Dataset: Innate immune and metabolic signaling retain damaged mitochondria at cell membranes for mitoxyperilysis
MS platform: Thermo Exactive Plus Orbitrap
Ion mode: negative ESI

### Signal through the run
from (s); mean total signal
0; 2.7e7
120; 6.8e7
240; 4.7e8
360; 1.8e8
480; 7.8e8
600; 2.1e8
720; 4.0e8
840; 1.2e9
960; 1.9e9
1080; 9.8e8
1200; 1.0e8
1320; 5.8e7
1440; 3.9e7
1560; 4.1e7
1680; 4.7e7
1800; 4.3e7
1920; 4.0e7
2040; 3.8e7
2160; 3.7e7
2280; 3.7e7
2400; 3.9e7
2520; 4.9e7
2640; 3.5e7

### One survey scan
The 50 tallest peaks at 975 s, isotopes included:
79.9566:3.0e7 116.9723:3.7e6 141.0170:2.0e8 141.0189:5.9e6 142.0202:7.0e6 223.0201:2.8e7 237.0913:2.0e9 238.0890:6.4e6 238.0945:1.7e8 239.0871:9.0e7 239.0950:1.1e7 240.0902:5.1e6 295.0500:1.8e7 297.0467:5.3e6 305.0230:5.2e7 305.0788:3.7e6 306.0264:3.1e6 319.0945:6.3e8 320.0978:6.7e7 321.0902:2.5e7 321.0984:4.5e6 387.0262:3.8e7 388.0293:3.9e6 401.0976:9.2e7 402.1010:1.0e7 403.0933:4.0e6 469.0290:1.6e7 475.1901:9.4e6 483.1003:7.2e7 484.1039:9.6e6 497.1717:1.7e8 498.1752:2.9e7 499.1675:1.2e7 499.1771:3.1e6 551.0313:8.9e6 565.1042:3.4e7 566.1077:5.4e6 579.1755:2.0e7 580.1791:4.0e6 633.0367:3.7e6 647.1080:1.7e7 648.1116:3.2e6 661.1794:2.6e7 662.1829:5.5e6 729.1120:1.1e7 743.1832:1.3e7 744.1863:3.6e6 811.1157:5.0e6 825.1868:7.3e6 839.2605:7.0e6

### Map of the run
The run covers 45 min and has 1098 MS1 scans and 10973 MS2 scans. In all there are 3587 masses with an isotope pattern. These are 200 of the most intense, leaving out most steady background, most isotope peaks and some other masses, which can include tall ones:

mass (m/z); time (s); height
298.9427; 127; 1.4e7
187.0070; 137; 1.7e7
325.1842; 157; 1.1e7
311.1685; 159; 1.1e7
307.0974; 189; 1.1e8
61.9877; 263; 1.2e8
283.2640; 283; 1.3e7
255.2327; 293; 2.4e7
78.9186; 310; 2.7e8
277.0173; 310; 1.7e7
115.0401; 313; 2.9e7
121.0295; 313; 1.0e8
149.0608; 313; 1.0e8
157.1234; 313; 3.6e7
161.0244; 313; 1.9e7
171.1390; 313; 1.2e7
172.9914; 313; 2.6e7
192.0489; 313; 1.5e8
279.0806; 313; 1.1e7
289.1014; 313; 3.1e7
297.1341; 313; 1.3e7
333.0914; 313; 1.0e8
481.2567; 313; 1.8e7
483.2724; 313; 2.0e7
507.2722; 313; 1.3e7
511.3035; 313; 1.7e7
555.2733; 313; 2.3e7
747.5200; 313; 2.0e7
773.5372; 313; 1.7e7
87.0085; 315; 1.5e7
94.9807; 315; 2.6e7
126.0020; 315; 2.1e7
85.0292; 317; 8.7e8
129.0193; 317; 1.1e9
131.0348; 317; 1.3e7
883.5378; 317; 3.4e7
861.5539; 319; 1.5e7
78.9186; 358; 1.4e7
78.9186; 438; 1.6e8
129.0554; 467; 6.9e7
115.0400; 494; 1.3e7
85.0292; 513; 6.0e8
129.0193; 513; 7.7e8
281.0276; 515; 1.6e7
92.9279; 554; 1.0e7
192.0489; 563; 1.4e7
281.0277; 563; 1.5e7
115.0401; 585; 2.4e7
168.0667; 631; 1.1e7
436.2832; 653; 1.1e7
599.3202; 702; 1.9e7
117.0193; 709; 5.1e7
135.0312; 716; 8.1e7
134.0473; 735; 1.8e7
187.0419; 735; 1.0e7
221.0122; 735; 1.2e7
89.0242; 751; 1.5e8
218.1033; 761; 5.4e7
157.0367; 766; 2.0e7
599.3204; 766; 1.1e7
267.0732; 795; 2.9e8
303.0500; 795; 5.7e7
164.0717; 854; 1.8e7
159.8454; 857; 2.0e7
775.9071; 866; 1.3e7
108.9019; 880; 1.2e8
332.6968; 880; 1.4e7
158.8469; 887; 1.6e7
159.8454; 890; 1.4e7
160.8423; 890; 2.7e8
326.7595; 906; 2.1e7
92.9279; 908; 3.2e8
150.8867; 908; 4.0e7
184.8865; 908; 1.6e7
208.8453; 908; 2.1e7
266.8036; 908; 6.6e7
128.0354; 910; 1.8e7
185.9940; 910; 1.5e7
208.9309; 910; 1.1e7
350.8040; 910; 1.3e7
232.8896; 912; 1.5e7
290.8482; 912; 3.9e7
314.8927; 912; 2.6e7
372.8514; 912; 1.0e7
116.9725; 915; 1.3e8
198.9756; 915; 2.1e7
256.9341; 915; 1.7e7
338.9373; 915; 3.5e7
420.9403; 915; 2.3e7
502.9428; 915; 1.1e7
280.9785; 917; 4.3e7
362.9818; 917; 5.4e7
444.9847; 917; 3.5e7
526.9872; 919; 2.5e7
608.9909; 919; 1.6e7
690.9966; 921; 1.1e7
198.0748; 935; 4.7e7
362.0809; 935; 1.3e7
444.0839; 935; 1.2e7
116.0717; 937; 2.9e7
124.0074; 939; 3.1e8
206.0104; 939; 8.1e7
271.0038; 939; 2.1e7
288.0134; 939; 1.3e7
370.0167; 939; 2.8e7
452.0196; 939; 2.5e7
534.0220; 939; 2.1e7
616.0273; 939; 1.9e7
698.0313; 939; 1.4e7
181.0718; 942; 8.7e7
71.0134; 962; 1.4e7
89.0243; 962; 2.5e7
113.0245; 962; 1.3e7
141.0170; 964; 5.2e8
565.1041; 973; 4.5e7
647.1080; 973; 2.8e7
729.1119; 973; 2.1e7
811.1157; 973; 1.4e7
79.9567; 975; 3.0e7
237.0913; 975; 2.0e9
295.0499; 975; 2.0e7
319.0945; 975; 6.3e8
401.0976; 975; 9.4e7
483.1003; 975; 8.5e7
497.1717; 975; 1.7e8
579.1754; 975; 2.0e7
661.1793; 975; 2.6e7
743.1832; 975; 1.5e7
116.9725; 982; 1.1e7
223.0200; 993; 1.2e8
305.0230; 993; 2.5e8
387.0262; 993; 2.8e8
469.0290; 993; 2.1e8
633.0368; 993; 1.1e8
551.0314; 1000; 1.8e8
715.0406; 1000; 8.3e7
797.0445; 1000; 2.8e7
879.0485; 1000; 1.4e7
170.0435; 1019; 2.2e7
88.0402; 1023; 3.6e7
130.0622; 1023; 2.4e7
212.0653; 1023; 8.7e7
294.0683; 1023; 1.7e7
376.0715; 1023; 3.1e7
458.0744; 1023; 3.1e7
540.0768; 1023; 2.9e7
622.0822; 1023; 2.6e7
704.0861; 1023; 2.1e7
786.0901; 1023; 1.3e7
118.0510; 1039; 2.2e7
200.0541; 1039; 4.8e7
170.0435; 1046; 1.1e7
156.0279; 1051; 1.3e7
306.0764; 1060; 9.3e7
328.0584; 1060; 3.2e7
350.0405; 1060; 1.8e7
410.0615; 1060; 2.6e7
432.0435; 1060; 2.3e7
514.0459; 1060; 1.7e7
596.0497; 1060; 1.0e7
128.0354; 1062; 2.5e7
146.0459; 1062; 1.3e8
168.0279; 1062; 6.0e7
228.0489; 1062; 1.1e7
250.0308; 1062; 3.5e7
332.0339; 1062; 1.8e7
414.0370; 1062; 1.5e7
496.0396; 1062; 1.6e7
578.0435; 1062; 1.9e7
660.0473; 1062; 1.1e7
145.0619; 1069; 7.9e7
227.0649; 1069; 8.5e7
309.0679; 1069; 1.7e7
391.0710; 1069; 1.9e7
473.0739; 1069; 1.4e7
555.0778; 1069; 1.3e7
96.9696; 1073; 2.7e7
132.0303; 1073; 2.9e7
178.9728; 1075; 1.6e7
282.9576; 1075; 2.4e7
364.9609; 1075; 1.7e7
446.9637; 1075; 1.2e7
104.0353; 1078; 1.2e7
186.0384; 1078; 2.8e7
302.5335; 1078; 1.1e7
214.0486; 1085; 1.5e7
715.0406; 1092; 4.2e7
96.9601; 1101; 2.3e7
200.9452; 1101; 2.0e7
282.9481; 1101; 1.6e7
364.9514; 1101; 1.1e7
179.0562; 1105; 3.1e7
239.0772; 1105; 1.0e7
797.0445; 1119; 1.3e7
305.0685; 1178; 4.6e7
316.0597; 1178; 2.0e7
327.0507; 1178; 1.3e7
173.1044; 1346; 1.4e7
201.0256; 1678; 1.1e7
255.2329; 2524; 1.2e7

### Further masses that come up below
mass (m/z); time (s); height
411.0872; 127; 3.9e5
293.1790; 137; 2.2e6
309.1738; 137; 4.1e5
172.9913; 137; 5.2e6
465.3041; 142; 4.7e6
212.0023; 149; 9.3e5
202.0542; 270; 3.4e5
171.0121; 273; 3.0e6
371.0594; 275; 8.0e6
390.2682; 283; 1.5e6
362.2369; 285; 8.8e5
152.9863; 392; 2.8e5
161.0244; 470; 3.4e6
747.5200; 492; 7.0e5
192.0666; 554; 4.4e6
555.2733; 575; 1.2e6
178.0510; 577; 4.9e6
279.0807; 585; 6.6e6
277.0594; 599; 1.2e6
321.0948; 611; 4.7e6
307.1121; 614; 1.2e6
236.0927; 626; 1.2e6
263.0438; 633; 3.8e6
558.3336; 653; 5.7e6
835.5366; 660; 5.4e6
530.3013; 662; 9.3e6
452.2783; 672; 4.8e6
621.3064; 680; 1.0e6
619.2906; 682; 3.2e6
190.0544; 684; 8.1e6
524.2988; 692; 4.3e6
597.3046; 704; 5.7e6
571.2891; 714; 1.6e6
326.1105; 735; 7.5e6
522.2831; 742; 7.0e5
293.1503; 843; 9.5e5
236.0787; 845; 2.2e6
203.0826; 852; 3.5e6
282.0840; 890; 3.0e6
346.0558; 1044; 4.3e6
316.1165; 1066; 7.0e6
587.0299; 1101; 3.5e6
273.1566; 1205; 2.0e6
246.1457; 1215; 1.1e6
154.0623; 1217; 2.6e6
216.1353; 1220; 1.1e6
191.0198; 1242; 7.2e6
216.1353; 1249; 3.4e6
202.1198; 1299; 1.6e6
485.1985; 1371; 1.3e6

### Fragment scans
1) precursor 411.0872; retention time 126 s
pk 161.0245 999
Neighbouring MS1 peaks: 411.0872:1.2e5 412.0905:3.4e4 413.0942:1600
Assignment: [M-H]- of C25H16O6; best candidate, uncertain: O=c1oc2ccccc2c(O)c1C(c1ccccc1)c1c(O)c2ccccc2oc1=O. (p = 0.62). Class: Coumarins and derivatives.
Chance of each structure for C25H16O6 [M-H]-:
- O=c1oc2ccccc2c(O)c1C(c1ccccc1)c1c(O)c2ccccc2oc1=O (0.62)
- none of these (0.38)
Fragment ions:
- 161.0245 = C9H5O3-

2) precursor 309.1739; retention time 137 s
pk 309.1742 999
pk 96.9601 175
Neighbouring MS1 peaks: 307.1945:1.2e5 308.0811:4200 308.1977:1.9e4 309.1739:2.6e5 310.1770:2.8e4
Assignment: Likely C12-ae1s (tentative), CCCCCCCCCCCCOCCOS(=O)(=O)O or a close isomer (C14H30O5S, [M-H]-). (p = 0.81). Class: Organic sulfuric acids and derivatives.
Fragment ions:
- 96.9601 = HO4S-
- 309.1742 = C14H29O5S- (precursor)

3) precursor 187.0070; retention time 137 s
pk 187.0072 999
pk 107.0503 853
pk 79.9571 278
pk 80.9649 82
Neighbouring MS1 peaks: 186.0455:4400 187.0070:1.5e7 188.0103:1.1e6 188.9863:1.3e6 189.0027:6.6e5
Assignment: [M-H]- of C7H8O4S, probably p-Cresol sulfate, Cc1ccc(OS(=O)(=O)O)cc1. (p = 0.74).
Chance of each structure for C7H8O4S [M-H]-:
- p-Cresol sulfate, Cc1ccc(OS(=O)(=O)O)cc1 (0.74)
- o-cresol sulfate, Cc1ccccc1OS(=O)(=O)O (0.05)
- none of these (0.21)
Fragment ions:
- 80.9649 = HO3S-
- 107.0503 = C7H7O- (piece *Oc1ccc(C)cc1)
- 187.0072 = C7H7O4S- (precursor)

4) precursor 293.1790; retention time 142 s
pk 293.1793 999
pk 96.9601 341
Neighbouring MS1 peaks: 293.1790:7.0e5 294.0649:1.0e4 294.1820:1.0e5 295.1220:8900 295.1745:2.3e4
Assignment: Tentatively Myristyl sulfate, CCCCCCCCCCCCCCOS(=O)(=O)O or a related isomer (C14H30O4S, [M-H]-). (p = 0.50).
Fragment ions:
- 96.9601 = HO4S-
- 293.1793 = C14H29O4S- (precursor)

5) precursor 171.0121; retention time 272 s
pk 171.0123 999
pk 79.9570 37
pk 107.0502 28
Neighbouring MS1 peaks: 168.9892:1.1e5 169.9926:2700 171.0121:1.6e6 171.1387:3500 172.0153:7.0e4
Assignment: [M-H]- of C7H8O3S, probably p-Toluenesulfonic acid, Cc1ccc(S(=O)(=O)O)cc1. (p = 0.88).
Chance of each structure for C7H8O3S [M-H]-:
- p-Toluenesulfonic acid, Cc1ccc(S(=O)(=O)O)cc1 (0.88)
- 2-Methylbenzenesulfonic acid, Cc1ccccc1S(=O)(=O)O (0.05)
- none of these (0.07)
Fragment ions:
- 107.0502 = C7H7O- loss of O2S
- 171.0123 = C7H7O3S- (precursor)

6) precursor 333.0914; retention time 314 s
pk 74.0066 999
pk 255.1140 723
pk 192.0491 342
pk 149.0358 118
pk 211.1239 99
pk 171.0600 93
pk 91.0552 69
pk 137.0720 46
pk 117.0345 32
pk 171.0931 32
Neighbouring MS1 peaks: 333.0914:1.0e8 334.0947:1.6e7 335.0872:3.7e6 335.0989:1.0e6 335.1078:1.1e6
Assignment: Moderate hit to Penicillin G, c1ccc(CC(=O)NC2C(=O)N3C2SC(C)(C)C3C(=O)O)cc1; C16H18N2O4S as [M-H]-. The formula is firmer than the structure.
Fragment ions:
- 74.0066 = C2H4NS-
- 91.0552 = C7H7-
- 117.0345 = C8H5O-
- 149.0358 = C7H5N2O2-
- 171.0600 = C7H11N2OS-
- 192.0491 = C10H10NOS-
- 211.1239 = C14H15N2-
- 255.1140 = C15H15N2O2- loss of CH2O2S

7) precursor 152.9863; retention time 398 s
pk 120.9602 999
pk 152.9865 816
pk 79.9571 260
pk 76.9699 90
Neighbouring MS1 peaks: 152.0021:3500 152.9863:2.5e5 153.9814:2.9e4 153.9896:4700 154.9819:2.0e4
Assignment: [M-H]- of C3H6O5S; best candidate, uncertain: 2-methoxy-2-oxoethanesulfonic acid, COC(=O)CS(=O)(=O)O. (p = 0.54). Class: Organic sulfonic acids and derivatives.
Chance of each structure for C3H6O5S [M-H]-:
- 2-methoxy-2-oxoethanesulfonic acid, COC(=O)CS(=O)(=O)O (0.54)
- none of these (0.46)
Fragment ions:
- 76.9699 = CHO2S- loss of C2H4O3
- 120.9602 = C2HO4S- loss of CH4O
- 152.9865 = C3H5O5S- (precursor)

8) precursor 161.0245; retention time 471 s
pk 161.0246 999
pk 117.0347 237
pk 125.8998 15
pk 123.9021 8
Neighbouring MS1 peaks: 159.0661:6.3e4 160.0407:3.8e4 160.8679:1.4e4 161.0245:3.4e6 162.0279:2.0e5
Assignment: [M-H]- of C9H6O3; best candidate, uncertain: 4-Hydroxycoumarin, O=c1cc(O)c2ccccc2o1. (p = 0.53).
Chance of each structure for C9H6O3 [M-H]-:
- 4-Hydroxycoumarin, O=c1cc(O)c2ccccc2o1 (0.53)
- none of these (0.47)
Fragment ions:
- 117.0347 = C8H5O- loss of CO2
- 161.0246 = C9H5O3- (precursor)

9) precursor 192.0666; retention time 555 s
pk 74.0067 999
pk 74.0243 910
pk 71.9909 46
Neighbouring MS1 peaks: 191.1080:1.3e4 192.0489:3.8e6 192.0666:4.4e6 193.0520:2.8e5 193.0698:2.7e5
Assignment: [M-H]- of C10H11NO3, probably Phenylacetylglycine, O=C(O)CNC(=O)Cc1ccccc1. Some main peaks are unassigned, so the spectrum may be mixed.

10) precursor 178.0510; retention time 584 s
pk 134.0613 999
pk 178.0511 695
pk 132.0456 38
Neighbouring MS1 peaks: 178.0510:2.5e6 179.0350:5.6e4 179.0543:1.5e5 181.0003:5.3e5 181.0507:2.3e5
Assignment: Likely Hippuric acid, O=C(O)CNC(=O)c1ccccc1 or a close isomer (C9H9NO3, [M-H]-). (p = 0.81).
Chance of each structure for C9H9NO3 [M-H]-:
- Hippuric acid, O=C(O)CNC(=O)c1ccccc1 (0.46)
- none of these (0.54)
Fragment ions:
- 134.0613 = C8H8NO- loss of CO2
- 178.0511 = C9H8NO3- (precursor)

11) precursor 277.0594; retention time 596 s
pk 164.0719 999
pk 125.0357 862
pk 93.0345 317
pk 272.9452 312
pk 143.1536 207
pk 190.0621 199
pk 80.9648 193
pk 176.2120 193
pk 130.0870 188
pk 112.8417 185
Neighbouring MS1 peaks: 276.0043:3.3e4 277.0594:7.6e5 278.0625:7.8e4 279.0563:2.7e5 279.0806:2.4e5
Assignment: [M+Cl]- of C10H14N2O5, probably Thymidine, Cc1cn(C2CC(O)C(CO)O2)c(=O)[nH]c1=O. This scan alone may not settle the call. (p = 0.83).
Chance of each structure for C10H14N2O5 [M+Cl]-:
- Thymidine, Cc1cn(C2CC(O)C(CO)O2)c(=O)[nH]c1=O (0.83)
- none of these (0.17)
Fragment ions:
- 93.0345 = C6H5O-
- 125.0357 = C5H5N2O2- (piece *n1cc(C)c(=O)[nH]c1=O)
- 130.0870 = C6H12NO2-
- 164.0719 = C9H10NO2-

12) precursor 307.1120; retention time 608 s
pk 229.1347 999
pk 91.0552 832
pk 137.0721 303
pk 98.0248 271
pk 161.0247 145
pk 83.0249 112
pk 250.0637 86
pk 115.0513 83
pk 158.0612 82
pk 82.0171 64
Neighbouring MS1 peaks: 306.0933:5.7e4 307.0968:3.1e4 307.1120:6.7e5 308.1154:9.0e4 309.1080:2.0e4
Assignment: [M-H]- of C15H20N2O3S; best candidate, uncertain: benzylpenilloic acid, CC1(C)SC(CNC(=O)Cc2ccccc2)NC1C(=O)O. (p = 0.56).
Chance of each structure for C15H20N2O3S [M-H]-:
- benzylpenilloic acid, CC1(C)SC(CNC(=O)Cc2ccccc2)NC1C(=O)O (0.56)
- CC1(C)CNC(C(NC(=O)Cc2ccccc2)C(=O)O)S1 (0.03)
- none of these (0.41)
Fragment ions:
- 83.0249 = C3H3N2O-
- 91.0552 = C7H7-
- 98.0248 = C4H4NO2-
- 115.0513 = C4H7N2O2-
- 137.0721 = C7H9N2O-
- 158.0612 = C10H8NO-
- 161.0247 = C9H5O3-
- 229.1347 = C14H17N2O- loss of CH2O2S

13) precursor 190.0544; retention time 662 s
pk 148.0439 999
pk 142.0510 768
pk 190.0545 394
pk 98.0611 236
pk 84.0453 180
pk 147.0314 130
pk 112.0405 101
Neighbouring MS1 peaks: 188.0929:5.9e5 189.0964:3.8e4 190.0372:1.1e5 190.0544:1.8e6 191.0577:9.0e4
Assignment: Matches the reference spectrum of N-acetyl-dl-methionine. Formula C7H13NO3S, ion [M-H]-, structure CSCCC(N=C(C)O)C(=O)O.
Fragment ions:
- 84.0453 = C4H6NO-
- 98.0611 = C5H8NO- loss of C2H4O2S
- 112.0405 = C5H6NO2- loss of C2H6OS
- 142.0510 = C6H8NO3- loss of CH4S
- 148.0439 = C5H10NO2S- loss of C2H2O
- 190.0545 = C7H12NO3S- (precursor)

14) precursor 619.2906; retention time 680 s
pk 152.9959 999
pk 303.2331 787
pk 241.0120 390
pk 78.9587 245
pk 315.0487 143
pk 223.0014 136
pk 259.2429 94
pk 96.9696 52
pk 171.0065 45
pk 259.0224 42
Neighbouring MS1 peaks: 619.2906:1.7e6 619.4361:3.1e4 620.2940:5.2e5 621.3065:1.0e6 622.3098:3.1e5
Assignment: Level 3: LPI 20:4 | C29H49O12P | [M-H]-. The chain is known only by its carbons and double bonds.
Fragment ions:
- 78.9587 = O3P-
- 96.9696 = H2O4P-
- 152.9959 = C3H6O5P-
- 171.0065 = C3H8O6P-
- 223.0014 = C6H8O7P-
- 241.0120 = C6H10O8P-
- 259.0224 = C6H12O9P-
- 259.2429 = C19H31-
- 303.2331 = C20H31O2-
- 315.0487 = C9H16O10P-

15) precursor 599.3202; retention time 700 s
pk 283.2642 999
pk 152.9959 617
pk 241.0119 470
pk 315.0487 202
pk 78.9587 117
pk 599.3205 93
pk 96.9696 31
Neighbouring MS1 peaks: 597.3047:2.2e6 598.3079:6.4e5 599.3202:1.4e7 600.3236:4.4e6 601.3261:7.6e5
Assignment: Level 3: LPI 18:0 | C27H53O12P | [M-H]-.
Fragment ions:
- 78.9587 = O3P-
- 152.9959 = C3H6O5P-
- 241.0119 = C6H10O8P-
- 283.2642 = C18H35O2-
- 315.0487 = C9H16O10P-
- 599.3205 = C27H52O12P- (precursor)

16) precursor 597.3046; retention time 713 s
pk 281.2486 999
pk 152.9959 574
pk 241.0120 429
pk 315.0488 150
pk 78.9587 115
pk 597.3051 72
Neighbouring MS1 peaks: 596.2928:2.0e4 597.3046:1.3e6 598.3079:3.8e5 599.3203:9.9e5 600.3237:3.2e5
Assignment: Fragments are those of a lysophosphatidylinositol. Mass fits LPI 18:1, C27H51O12P, as [M-H]-. Double-bond position and branching are not determined.
Fragment ions:
- 78.9587 = O3P-
- 152.9959 = C3H6O5P-
- 241.0120 = C6H10O8P-
- 281.2486 = C18H33O2-
- 315.0488 = C9H16O10P-
- 597.3051 = C27H50O12P- (precursor)

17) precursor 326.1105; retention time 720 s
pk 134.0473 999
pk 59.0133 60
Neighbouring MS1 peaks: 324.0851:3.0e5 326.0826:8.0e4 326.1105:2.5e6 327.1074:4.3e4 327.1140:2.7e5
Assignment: [M+CH3COO]- of C10H13N5O4, probably Adenosine, Nc1ncnc2c1ncn2C1OC(CO)C(O)C1O. (p = 0.72).
Chance of each structure for C10H13N5O4 [M+CH3COO]-:
- Adenosine, Nc1ncnc2c1ncn2C1OC(CO)C(O)C1O (0.72)
- none of these (0.28)
Fragment ions:
- 59.0133 = C2H3O2-
- 134.0473 = C5H4N5- deprotonated adenine

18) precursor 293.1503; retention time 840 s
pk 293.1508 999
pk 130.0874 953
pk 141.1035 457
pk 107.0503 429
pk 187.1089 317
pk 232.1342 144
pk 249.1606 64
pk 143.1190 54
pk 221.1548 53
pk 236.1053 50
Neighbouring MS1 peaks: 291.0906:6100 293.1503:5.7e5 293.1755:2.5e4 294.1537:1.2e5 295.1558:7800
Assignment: Tentatively H-Tyr-Leu-OH, CC(C)CC(NC(=O)C(N)Cc1ccc(O)cc1)C(=O)O or a related isomer (C15H22N2O4, [M-H]-). (p = 0.54).
Fragment ions:
- 107.0503 = C7H7O-
- 130.0874 = C6H12NO2-
- 141.1035 = C7H13N2O-
- 143.1190 = C7H15N2O-
- 187.1089 = C8H15N2O3-
- 221.1548 = C14H21O2- loss of CN2O2
- 232.1342 = C14H18NO2- loss of CH3NO2
- 249.1606 = C14H21N2O2- loss of CO2
- 293.1508 = C15H21N2O4- (precursor)

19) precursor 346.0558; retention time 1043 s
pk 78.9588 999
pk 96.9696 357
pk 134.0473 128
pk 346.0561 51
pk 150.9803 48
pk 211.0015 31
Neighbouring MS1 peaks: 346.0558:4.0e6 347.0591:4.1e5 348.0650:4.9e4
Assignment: [M-H]- of C10H14N5O7P: adenosine 5'-monophosphate, Nc1ncnc2c1ncn2C1OC(COP(=O)(O)O)C(O)C1O, or an isomer much like it. (p = 0.96). Class: Purine nucleotides.
Chance of each structure for C10H14N5O7P [M-H]-:
- adenosine 5'-monophosphate, Nc1ncnc2c1ncn2C1OC(COP(=O)(O)O)C(O)C1O (0.43)
- none of these (0.57)
Fragment ions:
- 78.9588 = O3P-
- 96.9696 = H2O4P-
- 134.0473 = C5H4N5-
- 150.9803 = C3H4O5P-
- 346.0561 = C10H13N5O7P- (precursor)

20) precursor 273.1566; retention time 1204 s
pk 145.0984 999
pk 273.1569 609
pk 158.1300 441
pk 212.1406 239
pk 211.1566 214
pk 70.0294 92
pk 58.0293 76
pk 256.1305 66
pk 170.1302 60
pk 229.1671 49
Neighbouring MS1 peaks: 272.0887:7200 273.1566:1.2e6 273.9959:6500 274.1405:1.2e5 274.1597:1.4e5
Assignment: Tentatively Gln-Lys, NCCCCC(NC(=O)C(N)CCC(N)=O)C(=O)O or a related isomer (C11H22N4O4, [M-H]-). (p = 0.54). Class: Carboxylic acids and derivatives.
Fragment ions:
- 58.0293 = C2H4NO-
- 70.0294 = C3H4NO-
- 145.0984 = C6H13N2O2-
- 158.1300 = C7H16N3O-
- 170.1302 = C8H16N3O-
- 211.1566 = C10H19N4O- loss of CH2O3
- 212.1406 = C10H18N3O2- loss of CH3NO2
- 229.1671 = C10H21N4O2- loss of CO2
- 256.1305 = C11H18N3O4- loss of NH3
- 273.1569 = C11H21N4O4- (precursor)

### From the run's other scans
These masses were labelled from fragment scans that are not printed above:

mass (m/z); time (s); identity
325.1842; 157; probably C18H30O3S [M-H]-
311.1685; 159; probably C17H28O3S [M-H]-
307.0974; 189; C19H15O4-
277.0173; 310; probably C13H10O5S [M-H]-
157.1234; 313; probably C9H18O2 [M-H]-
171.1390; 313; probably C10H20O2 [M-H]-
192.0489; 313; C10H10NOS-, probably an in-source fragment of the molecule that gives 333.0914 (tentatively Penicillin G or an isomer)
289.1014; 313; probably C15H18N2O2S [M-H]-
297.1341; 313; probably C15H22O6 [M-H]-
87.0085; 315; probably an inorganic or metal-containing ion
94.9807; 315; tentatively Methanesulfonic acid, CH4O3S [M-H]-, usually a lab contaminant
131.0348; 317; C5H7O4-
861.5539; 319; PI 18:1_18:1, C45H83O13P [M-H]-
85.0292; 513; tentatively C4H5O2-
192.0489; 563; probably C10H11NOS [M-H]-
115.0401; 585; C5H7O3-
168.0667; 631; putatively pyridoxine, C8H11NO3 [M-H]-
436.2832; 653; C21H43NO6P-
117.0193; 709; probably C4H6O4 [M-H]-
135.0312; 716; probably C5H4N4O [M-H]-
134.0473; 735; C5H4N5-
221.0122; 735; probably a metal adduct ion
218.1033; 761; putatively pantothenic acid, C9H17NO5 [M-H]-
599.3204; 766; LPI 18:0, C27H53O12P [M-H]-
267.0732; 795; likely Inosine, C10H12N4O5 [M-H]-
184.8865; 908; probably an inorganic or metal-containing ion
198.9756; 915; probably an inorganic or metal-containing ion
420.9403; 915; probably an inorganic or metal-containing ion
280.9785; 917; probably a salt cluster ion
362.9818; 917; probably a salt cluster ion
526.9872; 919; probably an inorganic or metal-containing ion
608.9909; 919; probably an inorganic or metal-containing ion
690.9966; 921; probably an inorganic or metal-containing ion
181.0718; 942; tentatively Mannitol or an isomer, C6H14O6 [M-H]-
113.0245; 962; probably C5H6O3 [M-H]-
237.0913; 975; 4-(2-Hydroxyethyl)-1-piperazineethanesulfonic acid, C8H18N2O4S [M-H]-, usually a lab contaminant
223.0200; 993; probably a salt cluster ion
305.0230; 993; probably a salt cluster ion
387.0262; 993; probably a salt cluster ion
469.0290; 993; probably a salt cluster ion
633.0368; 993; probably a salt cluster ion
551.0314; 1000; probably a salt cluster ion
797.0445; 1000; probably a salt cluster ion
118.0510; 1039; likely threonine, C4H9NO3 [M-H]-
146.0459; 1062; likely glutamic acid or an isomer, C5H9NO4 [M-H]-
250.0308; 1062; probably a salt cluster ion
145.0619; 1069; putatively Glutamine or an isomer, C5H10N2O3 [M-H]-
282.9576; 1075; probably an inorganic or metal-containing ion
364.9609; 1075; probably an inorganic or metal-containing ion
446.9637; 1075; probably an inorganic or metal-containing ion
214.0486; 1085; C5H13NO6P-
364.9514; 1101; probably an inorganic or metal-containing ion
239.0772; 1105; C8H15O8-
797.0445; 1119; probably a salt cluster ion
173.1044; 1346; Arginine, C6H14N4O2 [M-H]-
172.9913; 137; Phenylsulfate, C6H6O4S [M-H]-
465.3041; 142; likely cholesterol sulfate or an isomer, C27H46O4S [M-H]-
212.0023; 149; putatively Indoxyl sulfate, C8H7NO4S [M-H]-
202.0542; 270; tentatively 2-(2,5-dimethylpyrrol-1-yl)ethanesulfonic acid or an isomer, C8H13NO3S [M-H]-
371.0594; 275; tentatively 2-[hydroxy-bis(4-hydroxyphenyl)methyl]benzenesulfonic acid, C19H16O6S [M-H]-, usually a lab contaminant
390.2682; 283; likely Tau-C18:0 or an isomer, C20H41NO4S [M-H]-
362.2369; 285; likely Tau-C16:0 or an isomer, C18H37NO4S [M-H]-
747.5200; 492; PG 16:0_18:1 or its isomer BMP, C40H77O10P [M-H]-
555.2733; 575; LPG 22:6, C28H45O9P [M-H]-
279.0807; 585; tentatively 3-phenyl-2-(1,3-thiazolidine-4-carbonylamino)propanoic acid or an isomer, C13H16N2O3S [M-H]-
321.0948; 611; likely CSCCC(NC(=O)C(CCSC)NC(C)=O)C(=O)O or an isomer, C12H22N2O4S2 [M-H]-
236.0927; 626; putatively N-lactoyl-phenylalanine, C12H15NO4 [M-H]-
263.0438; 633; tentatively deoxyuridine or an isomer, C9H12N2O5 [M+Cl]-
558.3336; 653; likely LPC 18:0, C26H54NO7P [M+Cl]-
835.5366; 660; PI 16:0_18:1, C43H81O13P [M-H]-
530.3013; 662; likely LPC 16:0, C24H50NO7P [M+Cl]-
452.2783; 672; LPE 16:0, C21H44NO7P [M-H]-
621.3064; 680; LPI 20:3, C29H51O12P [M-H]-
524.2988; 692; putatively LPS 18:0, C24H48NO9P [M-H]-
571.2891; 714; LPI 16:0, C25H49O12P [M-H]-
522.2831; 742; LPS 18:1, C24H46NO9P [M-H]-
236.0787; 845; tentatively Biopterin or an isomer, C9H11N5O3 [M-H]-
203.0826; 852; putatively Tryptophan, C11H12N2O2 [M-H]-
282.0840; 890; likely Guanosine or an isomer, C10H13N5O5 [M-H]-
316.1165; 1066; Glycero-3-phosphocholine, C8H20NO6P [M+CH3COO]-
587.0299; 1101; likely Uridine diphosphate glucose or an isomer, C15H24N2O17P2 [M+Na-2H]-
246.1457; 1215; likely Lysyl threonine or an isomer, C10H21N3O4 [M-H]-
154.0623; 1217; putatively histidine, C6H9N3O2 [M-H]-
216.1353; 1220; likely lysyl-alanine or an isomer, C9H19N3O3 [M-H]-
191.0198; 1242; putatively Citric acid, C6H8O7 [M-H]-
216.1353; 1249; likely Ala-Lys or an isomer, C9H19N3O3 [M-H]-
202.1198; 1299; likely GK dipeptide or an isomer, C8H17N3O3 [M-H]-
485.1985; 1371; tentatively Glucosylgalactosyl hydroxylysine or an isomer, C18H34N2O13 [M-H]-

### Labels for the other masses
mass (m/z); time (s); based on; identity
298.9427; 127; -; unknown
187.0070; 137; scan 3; likely p-Cresol sulfate, C7H8O4S [M-H]-
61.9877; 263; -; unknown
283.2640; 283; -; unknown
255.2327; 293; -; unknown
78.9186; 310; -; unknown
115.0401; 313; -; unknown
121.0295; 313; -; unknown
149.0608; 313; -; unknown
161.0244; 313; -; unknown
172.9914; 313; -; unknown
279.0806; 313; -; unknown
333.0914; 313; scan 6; tentatively Penicillin G or an isomer, C16H18N2O4S [M-H]-
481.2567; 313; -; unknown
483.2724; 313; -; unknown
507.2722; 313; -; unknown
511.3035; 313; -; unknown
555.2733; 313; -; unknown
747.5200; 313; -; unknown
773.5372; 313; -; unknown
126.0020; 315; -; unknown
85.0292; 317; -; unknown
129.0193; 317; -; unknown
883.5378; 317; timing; probably [M+Na-2H]- of the molecule that gives 861.5539 (PI 18:1_18:1)
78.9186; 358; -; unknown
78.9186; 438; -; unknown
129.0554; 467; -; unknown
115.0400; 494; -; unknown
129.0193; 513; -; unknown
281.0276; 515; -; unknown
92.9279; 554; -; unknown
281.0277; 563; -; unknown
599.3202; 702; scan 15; LPI 18:0, C27H53O12P [M-H]-
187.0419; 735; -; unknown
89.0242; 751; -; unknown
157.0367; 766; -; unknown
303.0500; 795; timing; probably [M+Cl]- of the molecule that gives 267.0732 (likely Inosine)
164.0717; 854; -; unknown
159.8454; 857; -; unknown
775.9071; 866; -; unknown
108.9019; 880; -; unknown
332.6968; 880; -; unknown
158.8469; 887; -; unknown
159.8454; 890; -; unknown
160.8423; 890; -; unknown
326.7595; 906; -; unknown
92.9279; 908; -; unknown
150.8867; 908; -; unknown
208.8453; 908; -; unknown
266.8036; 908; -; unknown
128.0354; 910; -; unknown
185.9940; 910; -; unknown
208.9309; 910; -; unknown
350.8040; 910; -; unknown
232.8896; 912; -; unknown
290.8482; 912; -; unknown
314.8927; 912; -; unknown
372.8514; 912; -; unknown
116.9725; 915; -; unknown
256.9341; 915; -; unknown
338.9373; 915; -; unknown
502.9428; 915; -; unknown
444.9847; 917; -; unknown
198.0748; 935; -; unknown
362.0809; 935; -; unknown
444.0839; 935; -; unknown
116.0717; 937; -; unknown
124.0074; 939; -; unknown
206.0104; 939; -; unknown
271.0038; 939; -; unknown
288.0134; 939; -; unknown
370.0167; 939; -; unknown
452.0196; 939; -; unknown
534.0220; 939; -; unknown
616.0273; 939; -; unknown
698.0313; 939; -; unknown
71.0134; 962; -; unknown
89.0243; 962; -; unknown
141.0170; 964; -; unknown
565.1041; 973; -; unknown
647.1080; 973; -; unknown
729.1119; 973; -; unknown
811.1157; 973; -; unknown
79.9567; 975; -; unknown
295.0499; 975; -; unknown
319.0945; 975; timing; probably [M-H+CH3COONa]- of the molecule that gives 237.0913 (C8H18N2O4S), usually a lab contaminant
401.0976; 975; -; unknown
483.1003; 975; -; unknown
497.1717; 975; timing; probably [2M+Na-2H]- of the molecule that gives 237.0913 (C8H18N2O4S), usually a lab contaminant
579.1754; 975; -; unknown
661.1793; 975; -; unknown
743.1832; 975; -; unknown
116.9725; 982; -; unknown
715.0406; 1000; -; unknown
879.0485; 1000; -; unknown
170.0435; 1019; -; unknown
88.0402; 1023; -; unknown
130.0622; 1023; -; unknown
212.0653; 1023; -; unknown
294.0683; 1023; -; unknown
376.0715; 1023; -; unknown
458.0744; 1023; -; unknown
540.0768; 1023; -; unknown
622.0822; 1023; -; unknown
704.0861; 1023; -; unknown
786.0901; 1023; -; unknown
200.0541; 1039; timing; probably [M-H+CH3COONa]- of the molecule that gives 118.0510 (likely threonine)
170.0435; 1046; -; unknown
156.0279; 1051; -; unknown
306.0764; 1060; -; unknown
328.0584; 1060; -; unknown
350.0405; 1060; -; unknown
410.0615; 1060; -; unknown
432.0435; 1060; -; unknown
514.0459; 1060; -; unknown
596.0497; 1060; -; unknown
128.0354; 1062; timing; probably [M-H-H2O]- of the molecule that gives 146.0459 (likely glutamic acid or an isomer)
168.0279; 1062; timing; probably [M+Na-2H]- of the molecule that gives 146.0459 (likely glutamic acid or an isomer)
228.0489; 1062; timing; probably [M-H+CH3COONa]- of the molecule that gives 146.0459 (likely glutamic acid or an isomer)
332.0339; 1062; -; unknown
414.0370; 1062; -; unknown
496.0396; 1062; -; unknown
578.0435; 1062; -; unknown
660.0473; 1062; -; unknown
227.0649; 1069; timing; probably [M-H+CH3COONa]- of the molecule that gives 145.0619 (putatively Glutamine or an isomer)
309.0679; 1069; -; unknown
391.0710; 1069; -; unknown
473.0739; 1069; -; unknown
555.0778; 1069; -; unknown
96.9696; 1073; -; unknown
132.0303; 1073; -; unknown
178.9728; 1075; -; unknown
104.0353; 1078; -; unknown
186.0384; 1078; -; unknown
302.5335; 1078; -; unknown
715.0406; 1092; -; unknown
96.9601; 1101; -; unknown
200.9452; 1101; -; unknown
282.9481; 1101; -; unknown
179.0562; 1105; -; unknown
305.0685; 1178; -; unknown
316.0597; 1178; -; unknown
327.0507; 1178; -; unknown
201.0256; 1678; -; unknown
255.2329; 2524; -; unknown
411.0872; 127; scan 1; tentatively O=c1oc2ccccc2c(O)c1C(c1ccccc1)c1c(O)c2ccccc2oc1=O, C25H16O6 [M-H]-
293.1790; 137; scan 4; tentatively Myristyl sulfate or an isomer, C14H30O4S [M-H]-, usually a lab contaminant
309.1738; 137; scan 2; likely C12-ae1s (tentative) or an isomer, C14H30O5S [M-H]-, usually a lab contaminant
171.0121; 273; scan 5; likely p-Toluenesulfonic acid, C7H8O3S [M-H]-, usually a lab contaminant
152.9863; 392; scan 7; tentatively 2-methoxy-2-oxoethanesulfonic acid, C3H6O5S [M-H]-
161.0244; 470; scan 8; tentatively 4-Hydroxycoumarin, C9H6O3 [M-H]-
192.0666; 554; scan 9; likely Phenylacetylglycine, C10H11NO3 [M-H]- (the spectrum may be mixed)
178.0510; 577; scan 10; likely Hippuric acid or an isomer, C9H9NO3 [M-H]-
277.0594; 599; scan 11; likely Thymidine, C10H14N2O5 [M+Cl]-
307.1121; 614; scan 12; tentatively benzylpenilloic acid, C15H20N2O3S [M-H]-
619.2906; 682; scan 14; LPI 20:4, C29H49O12P [M-H]-
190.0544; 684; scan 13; putatively N-acetyl-dl-methionine, C7H13NO3S [M-H]-
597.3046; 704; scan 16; LPI 18:1, C27H51O12P [M-H]-
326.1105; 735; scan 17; likely Adenosine, C10H13N5O4 [M+CH3COO]-
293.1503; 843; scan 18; tentatively H-Tyr-Leu-OH or an isomer, C15H22N2O4 [M-H]-
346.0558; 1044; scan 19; adenosine 5'-monophosphate or an isomer, C10H14N5O7P [M-H]-
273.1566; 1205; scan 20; tentatively Gln-Lys or an isomer, C11H22N4O4 [M-H]-

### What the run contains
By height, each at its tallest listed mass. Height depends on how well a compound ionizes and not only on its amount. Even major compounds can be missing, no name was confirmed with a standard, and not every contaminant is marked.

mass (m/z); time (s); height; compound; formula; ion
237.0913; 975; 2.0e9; 4-(2-Hydroxyethyl)-1-piperazineethanesulfonic acid, usually a lab contaminant; C8H18N2O4S; [M-H]-
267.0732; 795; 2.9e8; likely Inosine; C10H12N4O5; [M-H]-
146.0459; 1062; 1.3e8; likely glutamic acid or an isomer; C5H9NO4; [M-H]-
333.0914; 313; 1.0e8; tentatively Penicillin G or an isomer; C16H18N2O4S; [M-H]-
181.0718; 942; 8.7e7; tentatively Mannitol or an isomer; C6H14O6; [M-H]-
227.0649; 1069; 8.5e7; putatively Glutamine or an isomer; C5H10N2O3; probably [M-H+CH3COONa]-
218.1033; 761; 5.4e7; putatively pantothenic acid; C9H17NO5; [M-H]-
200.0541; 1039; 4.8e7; likely threonine; C4H9NO3; probably [M-H+CH3COONa]-
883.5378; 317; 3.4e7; PI 18:1_18:1; C45H83O13P; probably [M+Na-2H]-
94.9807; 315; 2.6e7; tentatively Methanesulfonic acid, usually a lab contaminant; CH4O3S; [M-H]-
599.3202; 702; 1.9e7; LPI 18:0; C27H53O12P; [M-H]-
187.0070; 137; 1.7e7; likely p-Cresol sulfate; C7H8O4S; [M-H]-
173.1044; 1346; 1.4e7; Arginine; C6H14N4O2; [M-H]-
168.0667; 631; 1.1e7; putatively pyridoxine; C8H11NO3; [M-H]-
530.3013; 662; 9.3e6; likely LPC 16:0; C24H50NO7P; [M+Cl]-
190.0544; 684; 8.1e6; putatively N-acetyl-dl-methionine; C7H13NO3S; [M-H]-
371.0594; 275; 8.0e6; tentatively 2-[hydroxy-bis(4-hydroxyphenyl)methyl]benzenesulfonic acid, usually a lab contaminant; C19H16O6S; [M-H]-
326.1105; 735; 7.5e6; likely Adenosine; C10H13N5O4; [M+CH3COO]-
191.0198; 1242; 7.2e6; putatively Citric acid; C6H8O7; [M-H]-
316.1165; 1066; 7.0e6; Glycero-3-phosphocholine; C8H20NO6P; [M+CH3COO]-
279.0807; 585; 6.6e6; tentatively 3-phenyl-2-(1,3-thiazolidine-4-carbonylamino)propanoic acid or an isomer; C13H16N2O3S; [M-H]-
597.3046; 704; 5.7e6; LPI 18:1; C27H51O12P; [M-H]-
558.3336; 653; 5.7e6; likely LPC 18:0; C26H54NO7P; [M+Cl]-
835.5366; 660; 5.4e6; PI 16:0_18:1; C43H81O13P; [M-H]-
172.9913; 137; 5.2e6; Phenylsulfate; C6H6O4S; [M-H]-
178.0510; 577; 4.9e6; likely Hippuric acid or an isomer; C9H9NO3; [M-H]-
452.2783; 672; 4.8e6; LPE 16:0; C21H44NO7P; [M-H]-
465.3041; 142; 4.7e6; likely cholesterol sulfate or an isomer; C27H46O4S; [M-H]-
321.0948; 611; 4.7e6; likely CSCCC(NC(=O)C(CCSC)NC(C)=O)C(=O)O or an isomer; C12H22N2O4S2; [M-H]-
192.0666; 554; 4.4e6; likely Phenylacetylglycine (the spectrum may be mixed); C10H11NO3; [M-H]-
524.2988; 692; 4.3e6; putatively LPS 18:0; C24H48NO9P; [M-H]-
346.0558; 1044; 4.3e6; adenosine 5'-monophosphate or an isomer; C10H14N5O7P; [M-H]-
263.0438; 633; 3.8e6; tentatively deoxyuridine or an isomer; C9H12N2O5; [M+Cl]-
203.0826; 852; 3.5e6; putatively Tryptophan; C11H12N2O2; [M-H]-
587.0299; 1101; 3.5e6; likely Uridine diphosphate glucose or an isomer; C15H24N2O17P2; [M+Na-2H]-
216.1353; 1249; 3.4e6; likely Ala-Lys or an isomer; C9H19N3O3; [M-H]-
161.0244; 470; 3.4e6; tentatively 4-Hydroxycoumarin; C9H6O3; [M-H]-
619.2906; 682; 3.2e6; LPI 20:4; C29H49O12P; [M-H]-
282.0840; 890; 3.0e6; likely Guanosine or an isomer; C10H13N5O5; [M-H]-
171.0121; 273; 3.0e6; likely p-Toluenesulfonic acid, usually a lab contaminant; C7H8O3S; [M-H]-
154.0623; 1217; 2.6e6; putatively histidine; C6H9N3O2; [M-H]-
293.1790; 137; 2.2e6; tentatively Myristyl sulfate or an isomer, usually a lab contaminant; C14H30O4S; [M-H]-
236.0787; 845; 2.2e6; tentatively Biopterin or an isomer; C9H11N5O3; [M-H]-
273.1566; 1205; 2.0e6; tentatively Gln-Lys or an isomer; C11H22N4O4; [M-H]-
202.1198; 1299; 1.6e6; likely GK dipeptide or an isomer; C8H17N3O3; [M-H]-
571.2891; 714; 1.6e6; LPI 16:0; C25H49O12P; [M-H]-
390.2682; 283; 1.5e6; likely Tau-C18:0 or an isomer; C20H41NO4S; [M-H]-
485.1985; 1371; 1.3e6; tentatively Glucosylgalactosyl hydroxylysine or an isomer; C18H34N2O13; [M-H]-
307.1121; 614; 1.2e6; tentatively benzylpenilloic acid; C15H20N2O3S; [M-H]-
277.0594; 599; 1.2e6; likely Thymidine; C10H14N2O5; [M+Cl]-
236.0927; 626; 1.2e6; putatively N-lactoyl-phenylalanine; C12H15NO4; [M-H]-
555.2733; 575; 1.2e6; LPG 22:6; C28H45O9P; [M-H]-
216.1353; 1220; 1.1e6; likely lysyl-alanine or an isomer; C9H19N3O3; [M-H]-
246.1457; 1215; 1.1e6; likely Lysyl threonine or an isomer; C10H21N3O4; [M-H]-
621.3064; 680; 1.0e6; LPI 20:3; C29H51O12P; [M-H]-
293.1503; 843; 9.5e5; tentatively H-Tyr-Leu-OH or an isomer; C15H22N2O4; [M-H]-
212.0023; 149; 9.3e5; putatively Indoxyl sulfate; C8H7NO4S; [M-H]-
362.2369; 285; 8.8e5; likely Tau-C16:0 or an isomer; C18H37NO4S; [M-H]-
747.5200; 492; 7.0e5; PG 16:0_18:1 or its isomer BMP; C40H77O10P; [M-H]-
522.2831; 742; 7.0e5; LPS 18:1; C24H46NO9P; [M-H]-
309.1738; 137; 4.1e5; likely C12-ae1s (tentative) or an isomer, usually a lab contaminant; C14H30O5S; [M-H]-
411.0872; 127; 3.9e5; tentatively O=c1oc2ccccc2c(O)c1C(c1ccccc1)c1c(O)c2ccccc2oc1=O; C25H16O6; [M-H]-
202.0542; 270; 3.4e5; tentatively 2-(2,5-dimethylpyrrol-1-yl)ethanesulfonic acid or an isomer; C8H13NO3S; [M-H]-
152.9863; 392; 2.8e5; tentatively 2-methoxy-2-oxoethanesulfonic acid; C3H6O5S; [M-H]-